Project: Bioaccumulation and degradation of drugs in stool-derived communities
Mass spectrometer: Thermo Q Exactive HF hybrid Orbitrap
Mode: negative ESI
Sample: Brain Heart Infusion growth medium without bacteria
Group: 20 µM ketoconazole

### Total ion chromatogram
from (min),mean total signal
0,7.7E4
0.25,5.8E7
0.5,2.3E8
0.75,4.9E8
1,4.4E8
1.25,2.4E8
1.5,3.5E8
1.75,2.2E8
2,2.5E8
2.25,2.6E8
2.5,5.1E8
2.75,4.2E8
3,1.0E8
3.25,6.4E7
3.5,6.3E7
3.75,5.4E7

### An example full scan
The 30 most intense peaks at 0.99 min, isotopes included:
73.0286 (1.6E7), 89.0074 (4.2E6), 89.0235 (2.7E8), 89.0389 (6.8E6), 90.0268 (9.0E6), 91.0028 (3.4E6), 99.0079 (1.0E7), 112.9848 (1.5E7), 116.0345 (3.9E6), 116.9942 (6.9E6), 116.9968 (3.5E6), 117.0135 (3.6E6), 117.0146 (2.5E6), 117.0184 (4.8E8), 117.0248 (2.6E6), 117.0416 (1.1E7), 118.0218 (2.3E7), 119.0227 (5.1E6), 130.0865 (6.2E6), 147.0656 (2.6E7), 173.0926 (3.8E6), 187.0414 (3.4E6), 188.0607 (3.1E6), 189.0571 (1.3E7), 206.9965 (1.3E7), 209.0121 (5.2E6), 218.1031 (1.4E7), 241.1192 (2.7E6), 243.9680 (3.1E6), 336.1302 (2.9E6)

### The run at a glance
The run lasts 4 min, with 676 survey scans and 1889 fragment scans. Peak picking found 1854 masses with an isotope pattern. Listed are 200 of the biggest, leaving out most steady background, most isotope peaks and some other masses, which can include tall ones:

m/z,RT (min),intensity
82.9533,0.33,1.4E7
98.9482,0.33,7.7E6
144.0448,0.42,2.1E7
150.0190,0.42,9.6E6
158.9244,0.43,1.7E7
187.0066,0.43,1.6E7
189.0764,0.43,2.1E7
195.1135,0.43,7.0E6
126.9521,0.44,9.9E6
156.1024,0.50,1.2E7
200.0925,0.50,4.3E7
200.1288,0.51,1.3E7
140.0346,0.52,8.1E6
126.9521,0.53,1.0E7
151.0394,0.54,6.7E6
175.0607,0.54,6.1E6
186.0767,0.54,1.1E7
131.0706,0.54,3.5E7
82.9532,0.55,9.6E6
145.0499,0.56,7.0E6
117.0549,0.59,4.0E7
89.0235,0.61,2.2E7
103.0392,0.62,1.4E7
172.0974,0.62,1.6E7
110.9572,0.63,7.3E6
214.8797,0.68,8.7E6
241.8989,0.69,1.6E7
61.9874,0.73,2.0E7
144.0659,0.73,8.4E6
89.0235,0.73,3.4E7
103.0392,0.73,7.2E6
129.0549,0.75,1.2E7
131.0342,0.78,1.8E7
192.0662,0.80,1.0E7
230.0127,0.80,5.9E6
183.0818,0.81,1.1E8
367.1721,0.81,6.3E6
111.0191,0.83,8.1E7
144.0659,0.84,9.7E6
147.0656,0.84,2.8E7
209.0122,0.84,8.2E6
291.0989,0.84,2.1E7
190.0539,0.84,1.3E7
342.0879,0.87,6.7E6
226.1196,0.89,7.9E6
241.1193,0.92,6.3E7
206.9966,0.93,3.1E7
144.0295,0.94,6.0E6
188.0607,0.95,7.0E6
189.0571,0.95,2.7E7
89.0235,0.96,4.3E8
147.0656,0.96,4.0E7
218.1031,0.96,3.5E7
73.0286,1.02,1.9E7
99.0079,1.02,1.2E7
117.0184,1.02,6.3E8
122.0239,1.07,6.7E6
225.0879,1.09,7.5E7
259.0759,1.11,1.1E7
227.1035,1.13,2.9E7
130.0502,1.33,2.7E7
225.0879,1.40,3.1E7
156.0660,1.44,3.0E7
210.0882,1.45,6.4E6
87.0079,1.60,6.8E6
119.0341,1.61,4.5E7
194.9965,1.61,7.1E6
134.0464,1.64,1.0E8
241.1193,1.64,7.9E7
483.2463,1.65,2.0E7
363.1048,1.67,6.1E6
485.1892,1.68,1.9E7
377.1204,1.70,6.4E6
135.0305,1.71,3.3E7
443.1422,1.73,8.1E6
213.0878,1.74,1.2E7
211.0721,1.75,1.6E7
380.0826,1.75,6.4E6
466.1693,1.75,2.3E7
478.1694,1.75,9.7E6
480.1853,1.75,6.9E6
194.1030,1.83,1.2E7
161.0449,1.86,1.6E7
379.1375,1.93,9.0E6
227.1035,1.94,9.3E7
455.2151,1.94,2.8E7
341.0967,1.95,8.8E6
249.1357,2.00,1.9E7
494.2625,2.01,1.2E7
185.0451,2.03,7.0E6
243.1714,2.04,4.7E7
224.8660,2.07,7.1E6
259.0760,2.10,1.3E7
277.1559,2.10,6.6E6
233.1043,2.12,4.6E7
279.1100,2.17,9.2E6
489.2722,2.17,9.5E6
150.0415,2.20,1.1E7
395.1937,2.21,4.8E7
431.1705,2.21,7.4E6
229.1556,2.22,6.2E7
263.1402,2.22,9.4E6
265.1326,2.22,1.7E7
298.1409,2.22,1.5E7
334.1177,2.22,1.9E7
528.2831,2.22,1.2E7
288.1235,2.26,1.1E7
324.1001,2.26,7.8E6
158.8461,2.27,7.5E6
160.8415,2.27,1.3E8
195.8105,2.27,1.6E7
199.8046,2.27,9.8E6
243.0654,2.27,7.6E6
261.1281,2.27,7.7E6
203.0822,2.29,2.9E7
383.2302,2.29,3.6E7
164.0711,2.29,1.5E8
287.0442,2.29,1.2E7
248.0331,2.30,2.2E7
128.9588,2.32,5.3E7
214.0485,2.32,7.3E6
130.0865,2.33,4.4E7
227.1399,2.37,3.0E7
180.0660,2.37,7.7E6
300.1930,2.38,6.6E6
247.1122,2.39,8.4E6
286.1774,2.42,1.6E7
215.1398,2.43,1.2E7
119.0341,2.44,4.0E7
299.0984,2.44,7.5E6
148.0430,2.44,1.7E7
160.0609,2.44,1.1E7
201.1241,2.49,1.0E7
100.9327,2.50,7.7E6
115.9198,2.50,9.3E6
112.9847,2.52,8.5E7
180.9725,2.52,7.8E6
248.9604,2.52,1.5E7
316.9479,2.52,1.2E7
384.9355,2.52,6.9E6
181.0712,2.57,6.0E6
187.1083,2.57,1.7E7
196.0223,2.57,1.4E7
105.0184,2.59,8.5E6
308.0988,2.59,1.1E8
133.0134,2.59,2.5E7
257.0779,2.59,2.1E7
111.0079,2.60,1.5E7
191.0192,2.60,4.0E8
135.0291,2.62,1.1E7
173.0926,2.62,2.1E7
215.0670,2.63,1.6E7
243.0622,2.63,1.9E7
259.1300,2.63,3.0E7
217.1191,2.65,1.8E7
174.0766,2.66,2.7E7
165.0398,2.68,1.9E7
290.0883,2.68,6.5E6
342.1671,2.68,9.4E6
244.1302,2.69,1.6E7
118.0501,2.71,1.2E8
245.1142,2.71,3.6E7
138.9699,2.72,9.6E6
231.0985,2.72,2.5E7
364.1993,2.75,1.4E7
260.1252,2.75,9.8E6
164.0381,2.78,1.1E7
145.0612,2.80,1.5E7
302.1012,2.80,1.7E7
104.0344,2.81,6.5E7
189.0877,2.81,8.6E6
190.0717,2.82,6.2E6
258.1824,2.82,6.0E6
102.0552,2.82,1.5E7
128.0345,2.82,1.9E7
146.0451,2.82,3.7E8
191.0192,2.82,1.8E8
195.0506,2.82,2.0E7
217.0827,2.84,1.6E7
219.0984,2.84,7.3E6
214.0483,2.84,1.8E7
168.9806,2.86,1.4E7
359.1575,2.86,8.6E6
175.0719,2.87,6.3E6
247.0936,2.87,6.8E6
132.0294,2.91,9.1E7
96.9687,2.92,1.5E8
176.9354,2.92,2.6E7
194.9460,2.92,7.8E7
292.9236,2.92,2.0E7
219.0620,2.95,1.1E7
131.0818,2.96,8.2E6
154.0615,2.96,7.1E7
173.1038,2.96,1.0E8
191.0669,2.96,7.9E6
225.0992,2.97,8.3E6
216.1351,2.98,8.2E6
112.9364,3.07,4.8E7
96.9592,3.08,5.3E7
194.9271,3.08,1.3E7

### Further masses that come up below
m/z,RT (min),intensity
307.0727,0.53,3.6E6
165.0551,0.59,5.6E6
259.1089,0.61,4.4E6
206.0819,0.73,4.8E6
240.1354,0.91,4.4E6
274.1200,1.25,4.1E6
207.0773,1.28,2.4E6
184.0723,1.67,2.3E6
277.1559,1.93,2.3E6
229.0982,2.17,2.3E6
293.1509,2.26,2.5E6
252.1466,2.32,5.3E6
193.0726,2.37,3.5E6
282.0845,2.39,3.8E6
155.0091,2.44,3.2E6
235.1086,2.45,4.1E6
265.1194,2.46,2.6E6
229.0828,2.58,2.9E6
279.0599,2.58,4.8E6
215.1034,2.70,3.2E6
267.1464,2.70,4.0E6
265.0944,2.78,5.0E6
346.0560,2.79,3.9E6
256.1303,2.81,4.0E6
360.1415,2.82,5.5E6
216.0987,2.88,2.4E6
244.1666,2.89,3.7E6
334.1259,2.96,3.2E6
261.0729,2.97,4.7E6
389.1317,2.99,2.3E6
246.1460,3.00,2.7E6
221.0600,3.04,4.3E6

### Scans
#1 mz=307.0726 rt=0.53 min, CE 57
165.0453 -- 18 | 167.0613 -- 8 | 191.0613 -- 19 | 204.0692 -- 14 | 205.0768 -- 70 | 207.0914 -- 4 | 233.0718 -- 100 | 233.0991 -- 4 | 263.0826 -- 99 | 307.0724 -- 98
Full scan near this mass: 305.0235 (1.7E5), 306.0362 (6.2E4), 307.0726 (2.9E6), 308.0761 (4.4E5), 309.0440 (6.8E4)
Likely Flazin, O=C(O)c1cc2c([nH]c3ccccc32)c(-c2ccc(CO)o2)n1 (C17H12N2O4, [M-H]-). Estimated probability 0.75.
Peak assignments:
- 167.0613: C11H7N2-
- 191.0613: C13H7N2-
- 205.0768: C14H9N2-
- 207.0914: C14H11N2- loss of C3O4
- 233.0718: C15H9N2O- loss of C2H2O3
- 263.0826: C16H11N2O2- loss of CO2
- 307.0724: C17H11N2O4- (precursor)
Ranked candidates for C17H12N2O4 [M-H]-:
- 0.75 Flazin, O=C(O)c1cc2c([nH]c3ccccc32)c(-c2ccc(CO)o2)n1
- 0.25 not listed

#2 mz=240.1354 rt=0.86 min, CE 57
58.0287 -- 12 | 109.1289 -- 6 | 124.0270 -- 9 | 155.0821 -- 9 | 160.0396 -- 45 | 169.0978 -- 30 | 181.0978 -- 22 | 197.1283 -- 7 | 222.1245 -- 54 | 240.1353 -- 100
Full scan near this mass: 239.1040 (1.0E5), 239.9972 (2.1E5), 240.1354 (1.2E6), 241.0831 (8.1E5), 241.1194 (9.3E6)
Tentatively CC(C)CC1NC(=O)C(CCC(N)=O)NC1=O or a related isomer (C11H19N3O3, [M-H]-). Estimated probability 0.57. Likely class: Carboxylic acids and derivatives.
Peak assignments:
- 58.0287: C2H4NO-
- 155.0821: C7H11N2O2- loss of C4H7NO
- 169.0978: C8H13N2O2- loss of C3H5NO
- 181.0978: C9H13N2O2- loss of C2H5NO
- 197.1283: C10H17N2O2- loss of HNCO
- 222.1245: C11H16N3O2- loss of H2O
- 240.1353: C11H18N3O3- (precursor)

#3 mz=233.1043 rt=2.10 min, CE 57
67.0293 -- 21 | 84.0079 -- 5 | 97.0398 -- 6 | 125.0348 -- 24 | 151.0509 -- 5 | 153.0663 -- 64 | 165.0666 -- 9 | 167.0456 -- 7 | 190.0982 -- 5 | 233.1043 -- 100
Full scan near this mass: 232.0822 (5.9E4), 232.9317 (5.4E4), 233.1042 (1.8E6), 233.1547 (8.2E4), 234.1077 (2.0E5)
Tentative: Cyclo(his-pro) (C11H14N4O2, [M-H]-), N1C(=O)C2CCCN2C(=O)C1Cc1cnc[nH]1, or a close isomer. Class: Carboxylic acids and derivatives.
Peak assignments:
- 67.0293: C3H3N2-
- 84.0079: C3H2NO2-
- 97.0398: C4H5N2O-
- 125.0348: C5H5N2O2-
- 151.0509: C7H7N2O2- loss of C4H6N2
- 153.0663: C7H9N2O2- loss of C4H4N2
- 165.0666: C8H9N2O2- loss of C3H4N2
- 190.0982: C10H12N3O- loss of HNCO
- 233.1043: C11H13N4O2- (precursor)

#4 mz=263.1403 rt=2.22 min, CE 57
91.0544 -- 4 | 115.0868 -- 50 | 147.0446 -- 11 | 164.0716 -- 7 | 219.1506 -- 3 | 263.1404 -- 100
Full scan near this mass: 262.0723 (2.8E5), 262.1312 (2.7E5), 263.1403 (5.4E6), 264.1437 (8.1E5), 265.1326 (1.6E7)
Valylphenylalanine, C14H20N2O3, [M-H]-, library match (level 2). SMILES NC(C(=O)NC(Cc1ccccc1)C(=O)O)C(C)C.
Peak assignments:
- 91.0544: C7H7- from *Cc1ccccc1
- 115.0868: C5H11N2O- from *NC(=O)C(N)C(C)C
- 147.0446: C9H7O2- from *C(Cc1ccccc1)C(=O)O
- 164.0716: C9H10NO2- from *NC(Cc1ccccc1)C(=O)O
- 219.1506: C13H19N2O- loss of CO2
- 263.1404: C14H19N2O3- (precursor)

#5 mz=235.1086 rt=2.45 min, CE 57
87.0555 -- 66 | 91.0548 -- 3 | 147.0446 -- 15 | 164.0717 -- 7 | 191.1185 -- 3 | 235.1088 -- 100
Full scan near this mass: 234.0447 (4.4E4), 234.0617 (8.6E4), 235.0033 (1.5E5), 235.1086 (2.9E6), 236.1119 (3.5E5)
[M-H]-, C12H16N2O3, CC(N)C(=O)NC(Cc1ccccc1)C(=O)O, Ala-phe [level 2].
Peak assignments:
- 87.0555: C3H7N2O-
- 91.0548: C7H7- from *Cc1ccccc1
- 147.0446: C9H7O2- from *C(Cc1ccccc1)C(=O)O
- 164.0717: C9H10NO2- from *NC(Cc1ccccc1)C(=O)O
- 191.1185: C11H15N2O- loss of CO2
- 235.1088: C12H15N2O3- (precursor)

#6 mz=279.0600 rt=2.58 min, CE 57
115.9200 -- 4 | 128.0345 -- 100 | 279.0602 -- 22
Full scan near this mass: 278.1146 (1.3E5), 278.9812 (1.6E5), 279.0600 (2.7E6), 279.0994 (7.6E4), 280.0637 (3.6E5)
Tentatively PyroGlu-Glu, O=C(O)CCC(NC(=O)C1CCC(=O)N1)C(=O)O or a related isomer (C10H14N2O6, [M+Na-2H]-). Estimated probability 0.65. Likely class: Carboxylic acids and derivatives. This ion alone may not settle the call.
Peak assignments:
- 128.0345: C5H6NO3-
- 279.0602: C10H12N2NaO6- (precursor)

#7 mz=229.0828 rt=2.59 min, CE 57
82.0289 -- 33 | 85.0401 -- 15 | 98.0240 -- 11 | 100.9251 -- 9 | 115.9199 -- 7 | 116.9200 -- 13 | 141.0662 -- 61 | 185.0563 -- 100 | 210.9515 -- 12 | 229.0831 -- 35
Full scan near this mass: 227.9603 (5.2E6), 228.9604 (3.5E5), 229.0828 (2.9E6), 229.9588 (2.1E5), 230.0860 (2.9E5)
Likely CC(O)C(NC(=O)C1CCC(=O)N1)C(=O)O or a close isomer (C9H14N2O5, [M-H]-). Estimated probability 0.71.
Peak assignments:
- 82.0289: C4H4NO-
- 85.0401: C3H5N2O-
- 98.0240: C4H4NO2-
- 141.0662: C6H9N2O2- loss of C3H4O3
- 185.0563: C7H9N2O4- loss of C2H4O
- 229.0831: C9H13N2O5- (precursor)

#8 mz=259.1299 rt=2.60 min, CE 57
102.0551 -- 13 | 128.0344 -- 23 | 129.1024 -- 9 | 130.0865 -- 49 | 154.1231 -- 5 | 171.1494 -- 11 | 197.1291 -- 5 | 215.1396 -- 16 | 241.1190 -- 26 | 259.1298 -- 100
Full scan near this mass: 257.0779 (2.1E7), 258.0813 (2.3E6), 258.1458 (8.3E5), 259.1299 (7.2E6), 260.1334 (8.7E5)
Tentatively Leu-Glu, CC(C)CC(N)C(=O)NC(CCC(=O)O)C(=O)O or a related isomer (C11H20N2O5, [M-H]-). Estimated probability 0.69. Likely class: Carboxylic acids and derivatives.
Peak assignments:
- 102.0551: C4H8NO2-
- 128.0344: C5H6NO3-
- 129.1024: C6H13N2O-
- 130.0865: C6H12NO2-
- 154.1231: C9H16NO-
- 171.1494: C9H19N2O- loss of C2O4
- 197.1291: C10H17N2O2- loss of CH2O3
- 215.1396: C10H19N2O3- loss of CO2
- 241.1190: C11H17N2O4- loss of H2O
- 259.1298: C11H19N2O5- (precursor)
Ranked candidates for C11H20N2O5 [M-H]-:
- 0.10 Leu-Glu, CC(C)CC(N)C(=O)NC(CCC(=O)O)C(=O)O
- 0.07 Isoleucylglutamate, CCC(C)C(N)C(=O)NC(CCC(=O)O)C(=O)O
- 0.83 not listed

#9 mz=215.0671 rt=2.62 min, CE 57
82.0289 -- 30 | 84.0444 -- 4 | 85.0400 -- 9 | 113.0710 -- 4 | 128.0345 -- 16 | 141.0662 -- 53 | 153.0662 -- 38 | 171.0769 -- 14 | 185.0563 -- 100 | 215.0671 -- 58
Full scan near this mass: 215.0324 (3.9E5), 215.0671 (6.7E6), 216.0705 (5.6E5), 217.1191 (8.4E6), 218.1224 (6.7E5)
Likely O=C1CCC(C(=O)NC(CO)C(=O)O)N1 or a close isomer (C8H12N2O5, [M-H]-). Estimated probability 0.72.
Peak assignments:
- 82.0289: C4H4NO-
- 85.0400: C3H5N2O-
- 128.0345: C5H6NO3- loss of C3H5NO2
- 141.0662: C6H9N2O2- loss of C2H2O3
- 153.0662: C7H9N2O2- loss of CH2O3
- 171.0769: C7H11N2O3- loss of CO2
- 185.0563: C7H9N2O4- loss of CH2O
- 215.0671: C8H11N2O5- (precursor)

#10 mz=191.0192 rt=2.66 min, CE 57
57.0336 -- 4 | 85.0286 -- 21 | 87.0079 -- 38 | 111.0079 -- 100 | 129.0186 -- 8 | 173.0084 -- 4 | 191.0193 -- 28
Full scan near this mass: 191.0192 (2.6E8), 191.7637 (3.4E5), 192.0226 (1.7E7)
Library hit: Citric acid; C6H8O7; [M-H]-; O=C(O)CC(O)(CC(=O)O)C(=O)O.
Peak assignments:
- 57.0336: C3H5O-
- 85.0286: C4H5O2-
- 87.0079: C3H3O3-
- 111.0079: C5H3O3- loss of CH4O4
- 129.0186: C5H5O4- loss of CH2O3
- 173.0084: C6H5O6- loss of H2O
- 191.0193: C6H7O7- (precursor)

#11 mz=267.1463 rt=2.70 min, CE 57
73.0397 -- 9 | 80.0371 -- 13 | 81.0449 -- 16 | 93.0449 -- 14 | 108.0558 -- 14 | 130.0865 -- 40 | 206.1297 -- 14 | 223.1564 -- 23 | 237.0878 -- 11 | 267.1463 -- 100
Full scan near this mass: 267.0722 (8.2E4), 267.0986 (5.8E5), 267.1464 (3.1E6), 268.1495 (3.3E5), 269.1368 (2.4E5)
Tentatively Histidinyl-Leucine, CC(C)CC(NC(=O)C(N)Cc1c[nH]cn1)C(=O)O or a related isomer (C12H20N4O3, [M-H]-). Estimated probability 0.58. Likely class: Carboxylic acids and derivatives.
Peak assignments:
- 73.0397: C2H5N2O-
- 81.0449: C4H5N2-
- 93.0449: C5H5N2-
- 108.0558: C5H6N3-
- 130.0865: C6H12NO2-
- 206.1297: C11H16N3O- loss of CH3NO2
- 223.1564: C11H19N4O- loss of CO2
- 267.1463: C12H19N4O3- (precursor)
Ranked candidates for C12H20N4O3 [M-H]-:
- 0.26 Histidinyl-Leucine, CC(C)CC(NC(=O)C(N)Cc1c[nH]cn1)C(=O)O
- 0.16 Histidinyl-Isoleucine, CCC(C)C(NC(=O)C(N)Cc1c[nH]cn1)C(=O)O
- 0.58 not listed

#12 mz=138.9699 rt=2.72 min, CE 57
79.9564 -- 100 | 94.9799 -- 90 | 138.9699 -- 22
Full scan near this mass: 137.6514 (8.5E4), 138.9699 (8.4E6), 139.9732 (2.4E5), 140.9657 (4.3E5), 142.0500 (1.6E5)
Likely Sulfoacetic acid, O=C(O)CS(=O)(=O)O (C2H4O5S, [M-H]-). Estimated probability 0.80. Likely class: Organic sulfonic acids and derivatives.
Peak assignments:
- 94.9799: CH3O3S- loss of CO2
- 138.9699: C2H3O5S- (precursor)
Ranked candidates for C2H4O5S [M-H]-:
- 0.80 Sulfoacetic acid, O=C(O)CS(=O)(=O)O
- 0.20 not listed

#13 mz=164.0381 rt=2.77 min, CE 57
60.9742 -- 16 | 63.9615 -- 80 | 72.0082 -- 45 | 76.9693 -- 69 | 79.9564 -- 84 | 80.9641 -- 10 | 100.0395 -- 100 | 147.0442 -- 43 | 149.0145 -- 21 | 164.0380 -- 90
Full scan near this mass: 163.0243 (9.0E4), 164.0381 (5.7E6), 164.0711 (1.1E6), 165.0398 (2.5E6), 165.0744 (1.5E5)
Putatively Methionine sulfoxide (C5H11NO3S, [M-H]-): CS(=O)CCC(N)C(=O)O.
Peak assignments:
- 60.9742: CHOS-
- 72.0082: C2H2NO2- loss of C3H8OS
- 76.9693: CHO2S- loss of C4H9NO
- 80.9641: HO3S- loss of C5H9N
- 100.0395: C4H6NO2- from *CCC(N)C(=O)O
- 164.0380: C5H10NO3S- (precursor)

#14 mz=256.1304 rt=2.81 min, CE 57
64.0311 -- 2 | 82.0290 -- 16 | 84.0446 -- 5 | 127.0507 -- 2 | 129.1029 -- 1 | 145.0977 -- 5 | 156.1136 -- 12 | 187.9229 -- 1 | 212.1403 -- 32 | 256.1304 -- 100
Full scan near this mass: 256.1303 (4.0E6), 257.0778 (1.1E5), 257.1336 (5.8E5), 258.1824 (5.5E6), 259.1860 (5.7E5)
Likely PyroGlu-Lys, NCCCCC(NC(=O)C1CCC(=O)N1)C(=O)O or a close isomer (C11H19N3O4, [M-H]-). Estimated probability 0.70. Likely class: Carboxylic acids and derivatives.
Peak assignments:
- 82.0290: C4H4NO-
- 84.0446: C4H6NO-
- 127.0507: C5H7N2O2-
- 145.0977: C6H13N2O2-
- 156.1136: C7H14N3O-
- 212.1403: C10H18N3O2- loss of CO2
- 256.1304: C11H18N3O4- (precursor)

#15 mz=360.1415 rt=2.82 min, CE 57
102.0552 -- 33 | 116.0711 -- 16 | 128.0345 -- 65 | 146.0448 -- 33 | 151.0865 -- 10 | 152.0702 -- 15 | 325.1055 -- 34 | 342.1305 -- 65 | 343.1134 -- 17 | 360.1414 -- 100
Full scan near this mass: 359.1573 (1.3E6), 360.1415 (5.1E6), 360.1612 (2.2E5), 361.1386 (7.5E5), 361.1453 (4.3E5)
Likely Asp-Val-Glu, CC(C)C(NC(=O)C(N)CC(=O)O)C(=O)NC(CCC(=O)O)C(=O)O or a close isomer (C14H23N3O8, [M-H]-). Estimated probability 0.70. Likely class: Polypeptides.
Peak assignments:
- 102.0552: C4H8NO2-
- 116.0711: C5H10NO2-
- 128.0345: C5H6NO3-
- 146.0448: C5H8NO4-
- 151.0865: C8H11N2O-
- 152.0702: C8H10NO2-
- 342.1305: C14H20N3O7- loss of H2O
- 343.1134: C14H19N2O8- loss of NH3
- 360.1414: C14H22N3O8- (precursor)

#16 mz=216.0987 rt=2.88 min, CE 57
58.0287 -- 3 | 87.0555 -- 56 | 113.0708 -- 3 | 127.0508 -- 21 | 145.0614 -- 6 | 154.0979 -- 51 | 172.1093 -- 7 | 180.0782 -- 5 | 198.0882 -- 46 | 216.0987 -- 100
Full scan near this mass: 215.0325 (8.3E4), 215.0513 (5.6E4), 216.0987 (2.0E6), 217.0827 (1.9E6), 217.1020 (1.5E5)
Level 2: Alanyl-l-glutamine | C8H15N3O4 | [M-H]- | CC(N)C(=O)NC(CCC(N)=O)C(=O)O.
Peak assignments:
- 87.0555: C3H7N2O-
- 127.0508: C5H7N2O2- loss of C3H7NO2
- 145.0614: C5H9N2O3- loss of C3H5NO
- 154.0979: C7H12N3O- loss of CH2O3
- 172.1093: C7H14N3O2- loss of CO2
- 180.0782: C8H10N3O2- loss of 2 H2O
- 198.0882: C8H12N3O3- loss of H2O
- 216.0987: C8H14N3O4- (precursor)

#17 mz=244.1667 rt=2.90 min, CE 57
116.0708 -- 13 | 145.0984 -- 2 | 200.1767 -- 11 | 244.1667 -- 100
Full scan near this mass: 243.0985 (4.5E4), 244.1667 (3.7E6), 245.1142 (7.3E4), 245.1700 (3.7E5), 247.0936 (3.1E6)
Tentatively Lysylvaline, CC(C)C(NC(=O)C(N)CCCCN)C(=O)O or a related isomer (C11H23N3O3, [M-H]-). Estimated probability 0.60. Likely class: Carboxylic acids and derivatives.
Peak assignments:
- 116.0708: C5H10NO2-
- 145.0984: C6H13N2O2- loss of C5H9NO
- 200.1767: C10H22N3O- loss of CO2
- 244.1667: C11H22N3O3- (precursor)

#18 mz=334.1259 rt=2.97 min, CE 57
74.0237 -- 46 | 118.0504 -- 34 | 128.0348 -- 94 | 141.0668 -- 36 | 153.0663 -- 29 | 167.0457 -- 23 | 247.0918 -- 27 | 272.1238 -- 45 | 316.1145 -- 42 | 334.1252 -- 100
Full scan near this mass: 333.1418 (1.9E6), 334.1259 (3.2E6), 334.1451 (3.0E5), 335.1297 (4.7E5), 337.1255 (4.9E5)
Tentatively Thr-Glu-Ser, CC(O)C(N)C(=O)NC(CCC(=O)O)C(=O)NC(CO)C(=O)O or a related isomer (C12H21N3O8, [M-H]-). Estimated probability 0.58. Likely class: Polypeptides.
Peak assignments:
- 74.0237: C2H4NO2-
- 118.0504: C4H8NO3-
- 128.0348: C5H6NO3-
- 141.0668: C6H9N2O2-
- 153.0663: C7H9N2O2-
- 167.0457: C7H7N2O3-
- 247.0918: C9H15N2O6- loss of C3H5NO2
- 272.1238: C11H18N3O5- loss of CH2O3
- 316.1145: C12H18N3O7- loss of H2O
- 334.1252: C12H20N3O8- (precursor)

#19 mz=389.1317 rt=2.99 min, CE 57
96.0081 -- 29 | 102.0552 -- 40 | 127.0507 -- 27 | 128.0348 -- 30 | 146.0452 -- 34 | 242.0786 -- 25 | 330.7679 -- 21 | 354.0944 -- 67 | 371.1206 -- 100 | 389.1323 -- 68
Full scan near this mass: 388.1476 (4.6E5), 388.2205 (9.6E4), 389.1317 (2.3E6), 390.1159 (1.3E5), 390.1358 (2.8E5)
Tentatively Asp-Gln-Glu, NC(=O)CCC(NC(=O)C(N)CC(=O)O)C(=O)NC(CCC(=O)O)C(=O)O or a related isomer (C14H22N4O9, [M-H]-). Estimated probability 0.56. Likely class: Polypeptides.
Peak assignments:
- 96.0081: C4H2NO2-
- 102.0552: C4H8NO2-
- 127.0507: C5H7N2O2-
- 128.0348: C5H6NO3-
- 146.0452: C5H8NO4-
- 354.0944: C14H16N3O8- loss of H2O + NH3
- 371.1206: C14H19N4O8- loss of H2O
- 389.1323: C14H21N4O9- (precursor)

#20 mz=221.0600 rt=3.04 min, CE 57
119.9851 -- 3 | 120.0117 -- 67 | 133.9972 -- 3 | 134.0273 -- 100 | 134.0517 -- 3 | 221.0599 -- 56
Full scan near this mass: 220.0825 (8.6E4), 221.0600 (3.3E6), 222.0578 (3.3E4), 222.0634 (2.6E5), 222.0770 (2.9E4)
Best structure, with high confidence: Cystathionine, NC(CCSCC(N)C(=O)O)C(=O)O (C7H14N2O4S, [M-H]-). Estimated probability 0.96. Likely class: Carboxylic acids and derivatives.
Peak assignments:
- 120.0117: C3H6NO2S-
- 134.0273: C4H8NO2S- loss of C3H5NO2
- 221.0599: C7H13N2O4S- (precursor)
Ranked candidates for C7H14N2O4S [M-H]-:
- 0.96 Cystathionine, NC(CCSCC(N)C(=O)O)C(=O)O
- 0.04 not listed

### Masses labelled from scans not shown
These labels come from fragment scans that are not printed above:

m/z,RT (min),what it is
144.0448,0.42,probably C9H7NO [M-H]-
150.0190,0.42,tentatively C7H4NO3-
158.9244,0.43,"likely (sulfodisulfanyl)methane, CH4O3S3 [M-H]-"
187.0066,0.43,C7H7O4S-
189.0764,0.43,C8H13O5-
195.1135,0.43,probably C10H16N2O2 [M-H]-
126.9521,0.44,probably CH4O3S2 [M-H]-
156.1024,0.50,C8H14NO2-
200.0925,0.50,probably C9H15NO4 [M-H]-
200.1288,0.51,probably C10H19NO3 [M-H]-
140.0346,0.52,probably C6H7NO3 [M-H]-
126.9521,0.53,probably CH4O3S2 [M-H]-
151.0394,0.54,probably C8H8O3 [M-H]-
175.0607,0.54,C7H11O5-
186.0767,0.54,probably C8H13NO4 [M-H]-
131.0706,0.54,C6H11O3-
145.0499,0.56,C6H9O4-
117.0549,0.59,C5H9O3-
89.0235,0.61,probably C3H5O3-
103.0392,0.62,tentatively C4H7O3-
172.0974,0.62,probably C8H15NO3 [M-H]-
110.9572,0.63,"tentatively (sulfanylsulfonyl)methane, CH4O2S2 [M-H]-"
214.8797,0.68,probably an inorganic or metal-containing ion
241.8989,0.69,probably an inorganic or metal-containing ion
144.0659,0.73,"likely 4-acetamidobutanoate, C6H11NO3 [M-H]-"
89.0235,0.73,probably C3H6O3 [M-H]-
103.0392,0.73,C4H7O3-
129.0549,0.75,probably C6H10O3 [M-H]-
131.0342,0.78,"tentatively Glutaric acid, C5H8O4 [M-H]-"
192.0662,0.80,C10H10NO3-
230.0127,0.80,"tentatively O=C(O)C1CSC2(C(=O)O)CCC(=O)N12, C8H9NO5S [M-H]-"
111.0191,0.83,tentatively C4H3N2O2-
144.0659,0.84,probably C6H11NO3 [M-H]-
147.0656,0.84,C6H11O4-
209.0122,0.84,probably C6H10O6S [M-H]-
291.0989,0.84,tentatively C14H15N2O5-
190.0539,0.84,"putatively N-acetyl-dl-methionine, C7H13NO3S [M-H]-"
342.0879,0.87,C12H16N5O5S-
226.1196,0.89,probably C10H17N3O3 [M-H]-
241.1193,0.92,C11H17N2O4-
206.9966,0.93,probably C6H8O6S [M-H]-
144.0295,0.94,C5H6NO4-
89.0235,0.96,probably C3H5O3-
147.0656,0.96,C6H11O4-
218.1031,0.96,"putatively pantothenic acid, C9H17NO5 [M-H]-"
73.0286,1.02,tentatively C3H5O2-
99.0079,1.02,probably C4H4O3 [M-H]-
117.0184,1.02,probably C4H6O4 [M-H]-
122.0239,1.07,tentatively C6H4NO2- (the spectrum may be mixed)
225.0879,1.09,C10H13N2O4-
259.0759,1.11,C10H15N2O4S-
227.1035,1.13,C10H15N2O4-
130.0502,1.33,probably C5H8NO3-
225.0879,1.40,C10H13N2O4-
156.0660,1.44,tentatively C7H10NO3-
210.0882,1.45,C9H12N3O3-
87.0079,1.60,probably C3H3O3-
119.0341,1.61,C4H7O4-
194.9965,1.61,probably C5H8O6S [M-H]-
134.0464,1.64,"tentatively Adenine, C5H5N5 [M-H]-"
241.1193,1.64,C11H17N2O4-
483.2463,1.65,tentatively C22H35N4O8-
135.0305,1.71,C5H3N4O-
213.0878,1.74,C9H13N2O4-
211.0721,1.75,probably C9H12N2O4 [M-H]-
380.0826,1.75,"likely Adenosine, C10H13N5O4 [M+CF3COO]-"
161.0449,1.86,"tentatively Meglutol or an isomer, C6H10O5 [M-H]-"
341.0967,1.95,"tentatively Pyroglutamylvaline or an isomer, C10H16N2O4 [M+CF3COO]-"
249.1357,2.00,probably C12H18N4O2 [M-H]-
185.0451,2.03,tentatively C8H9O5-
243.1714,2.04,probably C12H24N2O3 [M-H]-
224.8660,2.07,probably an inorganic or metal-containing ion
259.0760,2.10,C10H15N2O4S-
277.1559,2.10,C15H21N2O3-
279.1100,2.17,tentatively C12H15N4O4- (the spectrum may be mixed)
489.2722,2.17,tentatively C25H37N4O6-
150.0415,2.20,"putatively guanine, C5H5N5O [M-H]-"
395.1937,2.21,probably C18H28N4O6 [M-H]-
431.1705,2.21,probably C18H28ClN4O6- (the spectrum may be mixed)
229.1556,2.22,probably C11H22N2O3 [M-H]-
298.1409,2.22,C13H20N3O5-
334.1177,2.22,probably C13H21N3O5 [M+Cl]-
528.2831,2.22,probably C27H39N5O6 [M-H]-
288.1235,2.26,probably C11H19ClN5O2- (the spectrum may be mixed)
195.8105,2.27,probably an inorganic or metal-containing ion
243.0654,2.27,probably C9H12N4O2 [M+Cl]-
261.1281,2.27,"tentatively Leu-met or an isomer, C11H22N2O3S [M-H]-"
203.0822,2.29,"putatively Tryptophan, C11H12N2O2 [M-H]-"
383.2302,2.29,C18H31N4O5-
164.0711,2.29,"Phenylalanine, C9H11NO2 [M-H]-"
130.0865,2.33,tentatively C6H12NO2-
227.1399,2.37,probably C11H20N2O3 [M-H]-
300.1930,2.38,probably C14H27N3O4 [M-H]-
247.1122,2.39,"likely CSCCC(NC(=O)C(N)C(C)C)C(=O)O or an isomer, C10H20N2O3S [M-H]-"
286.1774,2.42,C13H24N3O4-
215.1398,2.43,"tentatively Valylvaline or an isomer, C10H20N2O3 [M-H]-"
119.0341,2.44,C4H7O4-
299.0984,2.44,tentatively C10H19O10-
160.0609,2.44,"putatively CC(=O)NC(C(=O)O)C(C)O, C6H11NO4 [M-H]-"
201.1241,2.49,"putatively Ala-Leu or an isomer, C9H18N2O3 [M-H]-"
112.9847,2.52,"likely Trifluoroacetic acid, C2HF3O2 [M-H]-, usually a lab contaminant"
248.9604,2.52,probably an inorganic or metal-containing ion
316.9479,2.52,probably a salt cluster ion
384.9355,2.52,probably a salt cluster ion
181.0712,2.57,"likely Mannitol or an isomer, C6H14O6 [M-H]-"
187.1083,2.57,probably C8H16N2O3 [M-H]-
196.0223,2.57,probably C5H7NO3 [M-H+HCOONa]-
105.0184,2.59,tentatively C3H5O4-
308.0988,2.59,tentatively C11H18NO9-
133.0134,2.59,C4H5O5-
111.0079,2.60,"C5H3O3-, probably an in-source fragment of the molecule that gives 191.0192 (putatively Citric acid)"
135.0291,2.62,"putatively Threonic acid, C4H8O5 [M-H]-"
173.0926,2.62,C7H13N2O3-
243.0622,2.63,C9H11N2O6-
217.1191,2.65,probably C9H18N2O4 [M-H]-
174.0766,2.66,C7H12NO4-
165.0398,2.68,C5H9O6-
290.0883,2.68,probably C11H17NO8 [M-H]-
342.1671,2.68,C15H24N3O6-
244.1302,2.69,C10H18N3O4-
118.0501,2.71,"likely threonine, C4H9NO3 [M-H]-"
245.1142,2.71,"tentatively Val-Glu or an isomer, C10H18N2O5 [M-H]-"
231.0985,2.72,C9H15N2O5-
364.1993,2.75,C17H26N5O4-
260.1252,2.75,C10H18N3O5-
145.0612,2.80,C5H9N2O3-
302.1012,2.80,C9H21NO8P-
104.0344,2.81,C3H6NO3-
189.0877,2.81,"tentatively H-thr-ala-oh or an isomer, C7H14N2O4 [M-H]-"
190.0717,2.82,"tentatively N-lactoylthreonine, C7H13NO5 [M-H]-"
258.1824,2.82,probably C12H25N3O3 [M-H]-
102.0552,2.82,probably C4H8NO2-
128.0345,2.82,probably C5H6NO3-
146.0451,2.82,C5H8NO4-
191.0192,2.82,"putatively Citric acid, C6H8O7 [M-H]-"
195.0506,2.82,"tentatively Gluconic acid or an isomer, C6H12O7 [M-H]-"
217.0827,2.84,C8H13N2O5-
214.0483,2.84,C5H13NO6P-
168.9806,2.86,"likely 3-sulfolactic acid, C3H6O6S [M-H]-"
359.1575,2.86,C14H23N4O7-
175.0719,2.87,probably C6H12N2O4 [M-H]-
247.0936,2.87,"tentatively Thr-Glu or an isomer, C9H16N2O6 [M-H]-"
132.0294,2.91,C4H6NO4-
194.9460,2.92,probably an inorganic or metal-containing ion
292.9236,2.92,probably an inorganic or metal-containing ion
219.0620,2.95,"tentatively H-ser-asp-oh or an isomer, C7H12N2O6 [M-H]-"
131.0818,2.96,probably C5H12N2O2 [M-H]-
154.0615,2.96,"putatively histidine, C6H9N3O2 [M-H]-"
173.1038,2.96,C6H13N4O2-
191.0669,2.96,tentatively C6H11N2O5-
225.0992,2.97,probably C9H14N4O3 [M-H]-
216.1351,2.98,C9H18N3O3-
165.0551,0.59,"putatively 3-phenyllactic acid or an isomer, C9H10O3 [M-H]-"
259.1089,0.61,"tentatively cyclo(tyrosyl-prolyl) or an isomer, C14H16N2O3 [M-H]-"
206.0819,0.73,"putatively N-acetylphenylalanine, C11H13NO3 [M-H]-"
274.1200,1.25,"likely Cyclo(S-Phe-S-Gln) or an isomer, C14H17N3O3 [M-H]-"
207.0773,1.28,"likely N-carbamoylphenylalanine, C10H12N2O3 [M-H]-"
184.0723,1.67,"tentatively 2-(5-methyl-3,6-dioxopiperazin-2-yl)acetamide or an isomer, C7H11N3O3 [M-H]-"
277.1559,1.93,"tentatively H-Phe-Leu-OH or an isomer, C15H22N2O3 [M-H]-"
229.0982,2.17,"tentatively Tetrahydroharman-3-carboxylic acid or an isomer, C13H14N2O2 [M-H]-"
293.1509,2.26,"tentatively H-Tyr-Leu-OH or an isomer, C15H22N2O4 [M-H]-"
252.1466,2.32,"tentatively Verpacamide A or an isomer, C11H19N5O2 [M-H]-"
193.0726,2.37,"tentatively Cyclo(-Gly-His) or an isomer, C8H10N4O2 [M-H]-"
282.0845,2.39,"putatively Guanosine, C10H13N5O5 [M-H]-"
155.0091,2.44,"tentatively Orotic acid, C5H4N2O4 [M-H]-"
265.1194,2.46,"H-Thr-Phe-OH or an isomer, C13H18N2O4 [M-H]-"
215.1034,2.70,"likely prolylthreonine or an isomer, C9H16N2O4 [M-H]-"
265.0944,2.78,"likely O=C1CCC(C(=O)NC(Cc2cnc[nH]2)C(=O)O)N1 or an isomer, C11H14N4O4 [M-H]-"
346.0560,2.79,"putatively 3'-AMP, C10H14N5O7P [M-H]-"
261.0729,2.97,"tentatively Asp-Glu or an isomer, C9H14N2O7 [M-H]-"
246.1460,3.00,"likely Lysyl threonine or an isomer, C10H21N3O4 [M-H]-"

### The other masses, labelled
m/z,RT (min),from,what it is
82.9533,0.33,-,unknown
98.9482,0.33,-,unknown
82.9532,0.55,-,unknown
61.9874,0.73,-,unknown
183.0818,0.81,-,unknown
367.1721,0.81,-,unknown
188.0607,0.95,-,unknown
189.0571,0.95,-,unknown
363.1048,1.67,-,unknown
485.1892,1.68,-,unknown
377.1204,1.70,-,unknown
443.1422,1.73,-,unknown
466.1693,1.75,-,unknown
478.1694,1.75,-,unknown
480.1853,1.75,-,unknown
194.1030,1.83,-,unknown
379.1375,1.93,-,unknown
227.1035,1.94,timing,probably [M-H]- of the molecule that gives 341.0967 (tentatively Pyroglutamylvaline or an isomer)
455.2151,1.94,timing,probably [2M-H]- of the molecule that gives 341.0967 (tentatively Pyroglutamylvaline or an isomer)
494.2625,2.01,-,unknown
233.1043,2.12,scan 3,"tentatively Cyclo(his-pro) or an isomer, C11H14N4O2 [M-H]-"
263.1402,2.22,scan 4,"putatively Valylphenylalanine, C14H20N2O3 [M-H]-"
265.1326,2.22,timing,probably [M+Cl]- of the molecule that gives 229.1556 (C11H22N2O3)
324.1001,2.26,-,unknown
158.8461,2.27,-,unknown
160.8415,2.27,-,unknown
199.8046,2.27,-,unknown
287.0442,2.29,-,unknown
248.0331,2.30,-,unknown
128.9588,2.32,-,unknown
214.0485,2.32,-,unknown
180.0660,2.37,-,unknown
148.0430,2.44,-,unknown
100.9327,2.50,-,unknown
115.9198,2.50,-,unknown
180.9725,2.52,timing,"probably [M-H+HCOONa]- of the molecule that gives 112.9847 (likely Trifluoroacetic acid), usually a lab contaminant"
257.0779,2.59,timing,probably [M-H]- of the molecule that gives 279.0599 (tentatively PyroGlu-Glu or an isomer)
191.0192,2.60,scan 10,"putatively Citric acid, C6H8O7 [M-H]-"
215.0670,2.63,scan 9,"likely O=C1CCC(C(=O)NC(CO)C(=O)O)N1 or an isomer, C8H12N2O5 [M-H]-"
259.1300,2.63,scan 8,"tentatively Leu-Glu or an isomer, C11H20N2O5 [M-H]-"
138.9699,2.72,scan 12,"likely Sulfoacetic acid, C2H4O5S [M-H]-"
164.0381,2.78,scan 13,"putatively Methionine sulfoxide, C5H11NO3S [M-H]-"
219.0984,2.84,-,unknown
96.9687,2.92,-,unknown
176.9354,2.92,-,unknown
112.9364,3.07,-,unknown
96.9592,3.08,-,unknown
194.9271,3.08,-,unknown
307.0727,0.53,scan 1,"likely Flazin, C17H12N2O4 [M-H]-"
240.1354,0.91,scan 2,"tentatively CC(C)CC1NC(=O)C(CCC(N)=O)NC1=O or an isomer, C11H19N3O3 [M-H]-"
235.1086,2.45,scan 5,"putatively Ala-phe, C12H16N2O3 [M-H]-"
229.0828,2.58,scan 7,"likely CC(O)C(NC(=O)C1CCC(=O)N1)C(=O)O or an isomer, C9H14N2O5 [M-H]-"
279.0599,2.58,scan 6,"tentatively PyroGlu-Glu or an isomer, C10H14N2O6 [M+Na-2H]-"
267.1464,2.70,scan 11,"tentatively Histidinyl-Leucine or an isomer, C12H20N4O3 [M-H]-"
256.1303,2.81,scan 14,"likely PyroGlu-Lys or an isomer, C11H19N3O4 [M-H]-"
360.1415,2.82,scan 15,"likely Asp-Val-Glu or an isomer, C14H23N3O8 [M-H]-"
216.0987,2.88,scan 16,"putatively Alanyl-l-glutamine, C8H15N3O4 [M-H]-"
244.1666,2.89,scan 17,"tentatively Lysylvaline or an isomer, C11H23N3O3 [M-H]-"
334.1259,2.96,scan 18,"tentatively Thr-Glu-Ser or an isomer, C12H21N3O8 [M-H]-"
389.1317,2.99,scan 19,"tentatively Asp-Gln-Glu or an isomer, C14H22N4O9 [M-H]-"
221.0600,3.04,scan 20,"Cystathionine, C7H14N2O4S [M-H]-"

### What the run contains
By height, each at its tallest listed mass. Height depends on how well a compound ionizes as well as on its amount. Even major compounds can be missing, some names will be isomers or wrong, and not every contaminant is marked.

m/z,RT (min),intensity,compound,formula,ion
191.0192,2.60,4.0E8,putatively Citric acid,C6H8O7,[M-H]-
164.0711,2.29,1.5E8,Phenylalanine,C9H11NO2,[M-H]-
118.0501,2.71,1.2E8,likely threonine,C4H9NO3,[M-H]-
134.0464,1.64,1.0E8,tentatively Adenine,C5H5N5,[M-H]-
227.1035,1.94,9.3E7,tentatively Pyroglutamylvaline or an isomer,C10H16N2O4,probably [M-H]-
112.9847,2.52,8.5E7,"likely Trifluoroacetic acid, usually a lab contaminant",C2HF3O2,[M-H]-
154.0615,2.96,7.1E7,putatively histidine,C6H9N3O2,[M-H]-
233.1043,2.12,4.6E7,tentatively Cyclo(his-pro) or an isomer,C11H14N4O2,[M-H]-
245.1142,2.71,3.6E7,tentatively Val-Glu or an isomer,C10H18N2O5,[M-H]-
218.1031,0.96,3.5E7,putatively pantothenic acid,C9H17NO5,[M-H]-
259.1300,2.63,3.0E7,tentatively Leu-Glu or an isomer,C11H20N2O5,[M-H]-
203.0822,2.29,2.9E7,putatively Tryptophan,C11H12N2O2,[M-H]-
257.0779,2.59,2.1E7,tentatively PyroGlu-Glu or an isomer,C10H14N2O6,probably [M-H]-
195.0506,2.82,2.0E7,tentatively Gluconic acid or an isomer,C6H12O7,[M-H]-
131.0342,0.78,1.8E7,tentatively Glutaric acid,C5H8O4,[M-H]-
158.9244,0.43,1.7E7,likely (sulfodisulfanyl)methane,CH4O3S3,[M-H]-
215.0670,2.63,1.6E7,likely O=C1CCC(C(=O)NC(CO)C(=O)O)N1 or an isomer,C8H12N2O5,[M-H]-
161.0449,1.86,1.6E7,tentatively Meglutol or an isomer,C6H10O5,[M-H]-
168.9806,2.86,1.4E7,likely 3-sulfolactic acid,C3H6O6S,[M-H]-
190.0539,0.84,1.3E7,putatively N-acetyl-dl-methionine,C7H13NO3S,[M-H]-
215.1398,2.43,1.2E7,tentatively Valylvaline or an isomer,C10H20N2O3,[M-H]-
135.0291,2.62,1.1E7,putatively Threonic acid,C4H8O5,[M-H]-
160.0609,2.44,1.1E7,putatively CC(=O)NC(C(=O)O)C(C)O,C6H11NO4,[M-H]-
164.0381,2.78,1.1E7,putatively Methionine sulfoxide,C5H11NO3S,[M-H]-
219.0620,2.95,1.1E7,tentatively H-ser-asp-oh or an isomer,C7H12N2O6,[M-H]-
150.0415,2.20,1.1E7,putatively guanine,C5H5N5O,[M-H]-
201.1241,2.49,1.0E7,putatively Ala-Leu or an isomer,C9H18N2O3,[M-H]-
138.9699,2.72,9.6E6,likely Sulfoacetic acid,C2H4O5S,[M-H]-
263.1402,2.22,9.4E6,putatively Valylphenylalanine,C14H20N2O3,[M-H]-
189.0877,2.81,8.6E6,tentatively H-thr-ala-oh or an isomer,C7H14N2O4,[M-H]-
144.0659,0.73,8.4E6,likely 4-acetamidobutanoate,C6H11NO3,[M-H]-
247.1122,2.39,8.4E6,likely CSCCC(NC(=O)C(N)C(C)C)C(=O)O or an isomer,C10H20N2O3S,[M-H]-
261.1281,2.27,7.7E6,tentatively Leu-met or an isomer,C11H22N2O3S,[M-H]-
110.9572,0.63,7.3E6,tentatively (sulfanylsulfonyl)methane,CH4O2S2,[M-H]-
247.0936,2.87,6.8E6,tentatively Thr-Glu or an isomer,C9H16N2O6,[M-H]-
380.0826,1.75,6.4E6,likely Adenosine,C10H13N5O4,[M+CF3COO]-
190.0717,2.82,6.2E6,tentatively N-lactoylthreonine,C7H13NO5,[M-H]-
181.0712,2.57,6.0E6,likely Mannitol or an isomer,C6H14O6,[M-H]-
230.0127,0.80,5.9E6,tentatively O=C(O)C1CSC2(C(=O)O)CCC(=O)N12,C8H9NO5S,[M-H]-
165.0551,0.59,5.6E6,putatively 3-phenyllactic acid or an isomer,C9H10O3,[M-H]-
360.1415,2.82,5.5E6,likely Asp-Val-Glu or an isomer,C14H23N3O8,[M-H]-
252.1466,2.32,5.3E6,tentatively Verpacamide A or an isomer,C11H19N5O2,[M-H]-
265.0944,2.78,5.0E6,likely O=C1CCC(C(=O)NC(Cc2cnc[nH]2)C(=O)O)N1 or an isomer,C11H14N4O4,[M-H]-
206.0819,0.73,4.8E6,putatively N-acetylphenylalanine,C11H13NO3,[M-H]-
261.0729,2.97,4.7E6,tentatively Asp-Glu or an isomer,C9H14N2O7,[M-H]-
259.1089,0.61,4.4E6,tentatively cyclo(tyrosyl-prolyl) or an isomer,C14H16N2O3,[M-H]-
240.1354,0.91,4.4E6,tentatively CC(C)CC1NC(=O)C(CCC(N)=O)NC1=O or an isomer,C11H19N3O3,[M-H]-
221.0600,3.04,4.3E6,Cystathionine,C7H14N2O4S,[M-H]-
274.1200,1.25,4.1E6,likely Cyclo(S-Phe-S-Gln) or an isomer,C14H17N3O3,[M-H]-
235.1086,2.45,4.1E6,putatively Ala-phe,C12H16N2O3,[M-H]-
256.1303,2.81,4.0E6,likely PyroGlu-Lys or an isomer,C11H19N3O4,[M-H]-
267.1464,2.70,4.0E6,tentatively Histidinyl-Leucine or an isomer,C12H20N4O3,[M-H]-
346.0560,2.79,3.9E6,putatively 3'-AMP,C10H14N5O7P,[M-H]-
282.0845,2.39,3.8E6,putatively Guanosine,C10H13N5O5,[M-H]-
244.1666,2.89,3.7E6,tentatively Lysylvaline or an isomer,C11H23N3O3,[M-H]-
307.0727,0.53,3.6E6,likely Flazin,C17H12N2O4,[M-H]-
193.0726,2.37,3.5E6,tentatively Cyclo(-Gly-His) or an isomer,C8H10N4O2,[M-H]-
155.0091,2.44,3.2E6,tentatively Orotic acid,C5H4N2O4,[M-H]-
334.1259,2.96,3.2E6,tentatively Thr-Glu-Ser or an isomer,C12H21N3O8,[M-H]-
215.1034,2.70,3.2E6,likely prolylthreonine or an isomer,C9H16N2O4,[M-H]-
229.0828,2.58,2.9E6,likely CC(O)C(NC(=O)C1CCC(=O)N1)C(=O)O or an isomer,C9H14N2O5,[M-H]-
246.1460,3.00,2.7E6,likely Lysyl threonine or an isomer,C10H21N3O4,[M-H]-
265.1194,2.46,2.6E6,H-Thr-Phe-OH or an isomer,C13H18N2O4,[M-H]-
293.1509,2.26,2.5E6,tentatively H-Tyr-Leu-OH or an isomer,C15H22N2O4,[M-H]-
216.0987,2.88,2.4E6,putatively Alanyl-l-glutamine,C8H15N3O4,[M-H]-
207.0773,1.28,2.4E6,likely N-carbamoylphenylalanine,C10H12N2O3,[M-H]-
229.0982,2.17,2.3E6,tentatively Tetrahydroharman-3-carboxylic acid or an isomer,C13H14N2O2,[M-H]-
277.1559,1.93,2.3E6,tentatively H-Phe-Leu-OH or an isomer,C15H22N2O3,[M-H]-
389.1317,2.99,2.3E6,tentatively Asp-Gln-Glu or an isomer,C14H22N4O9,[M-H]-
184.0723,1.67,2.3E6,"tentatively 2-(5-methyl-3,6-dioxopiperazin-2-yl)acetamide or an isomer",C7H11N3O3,[M-H]-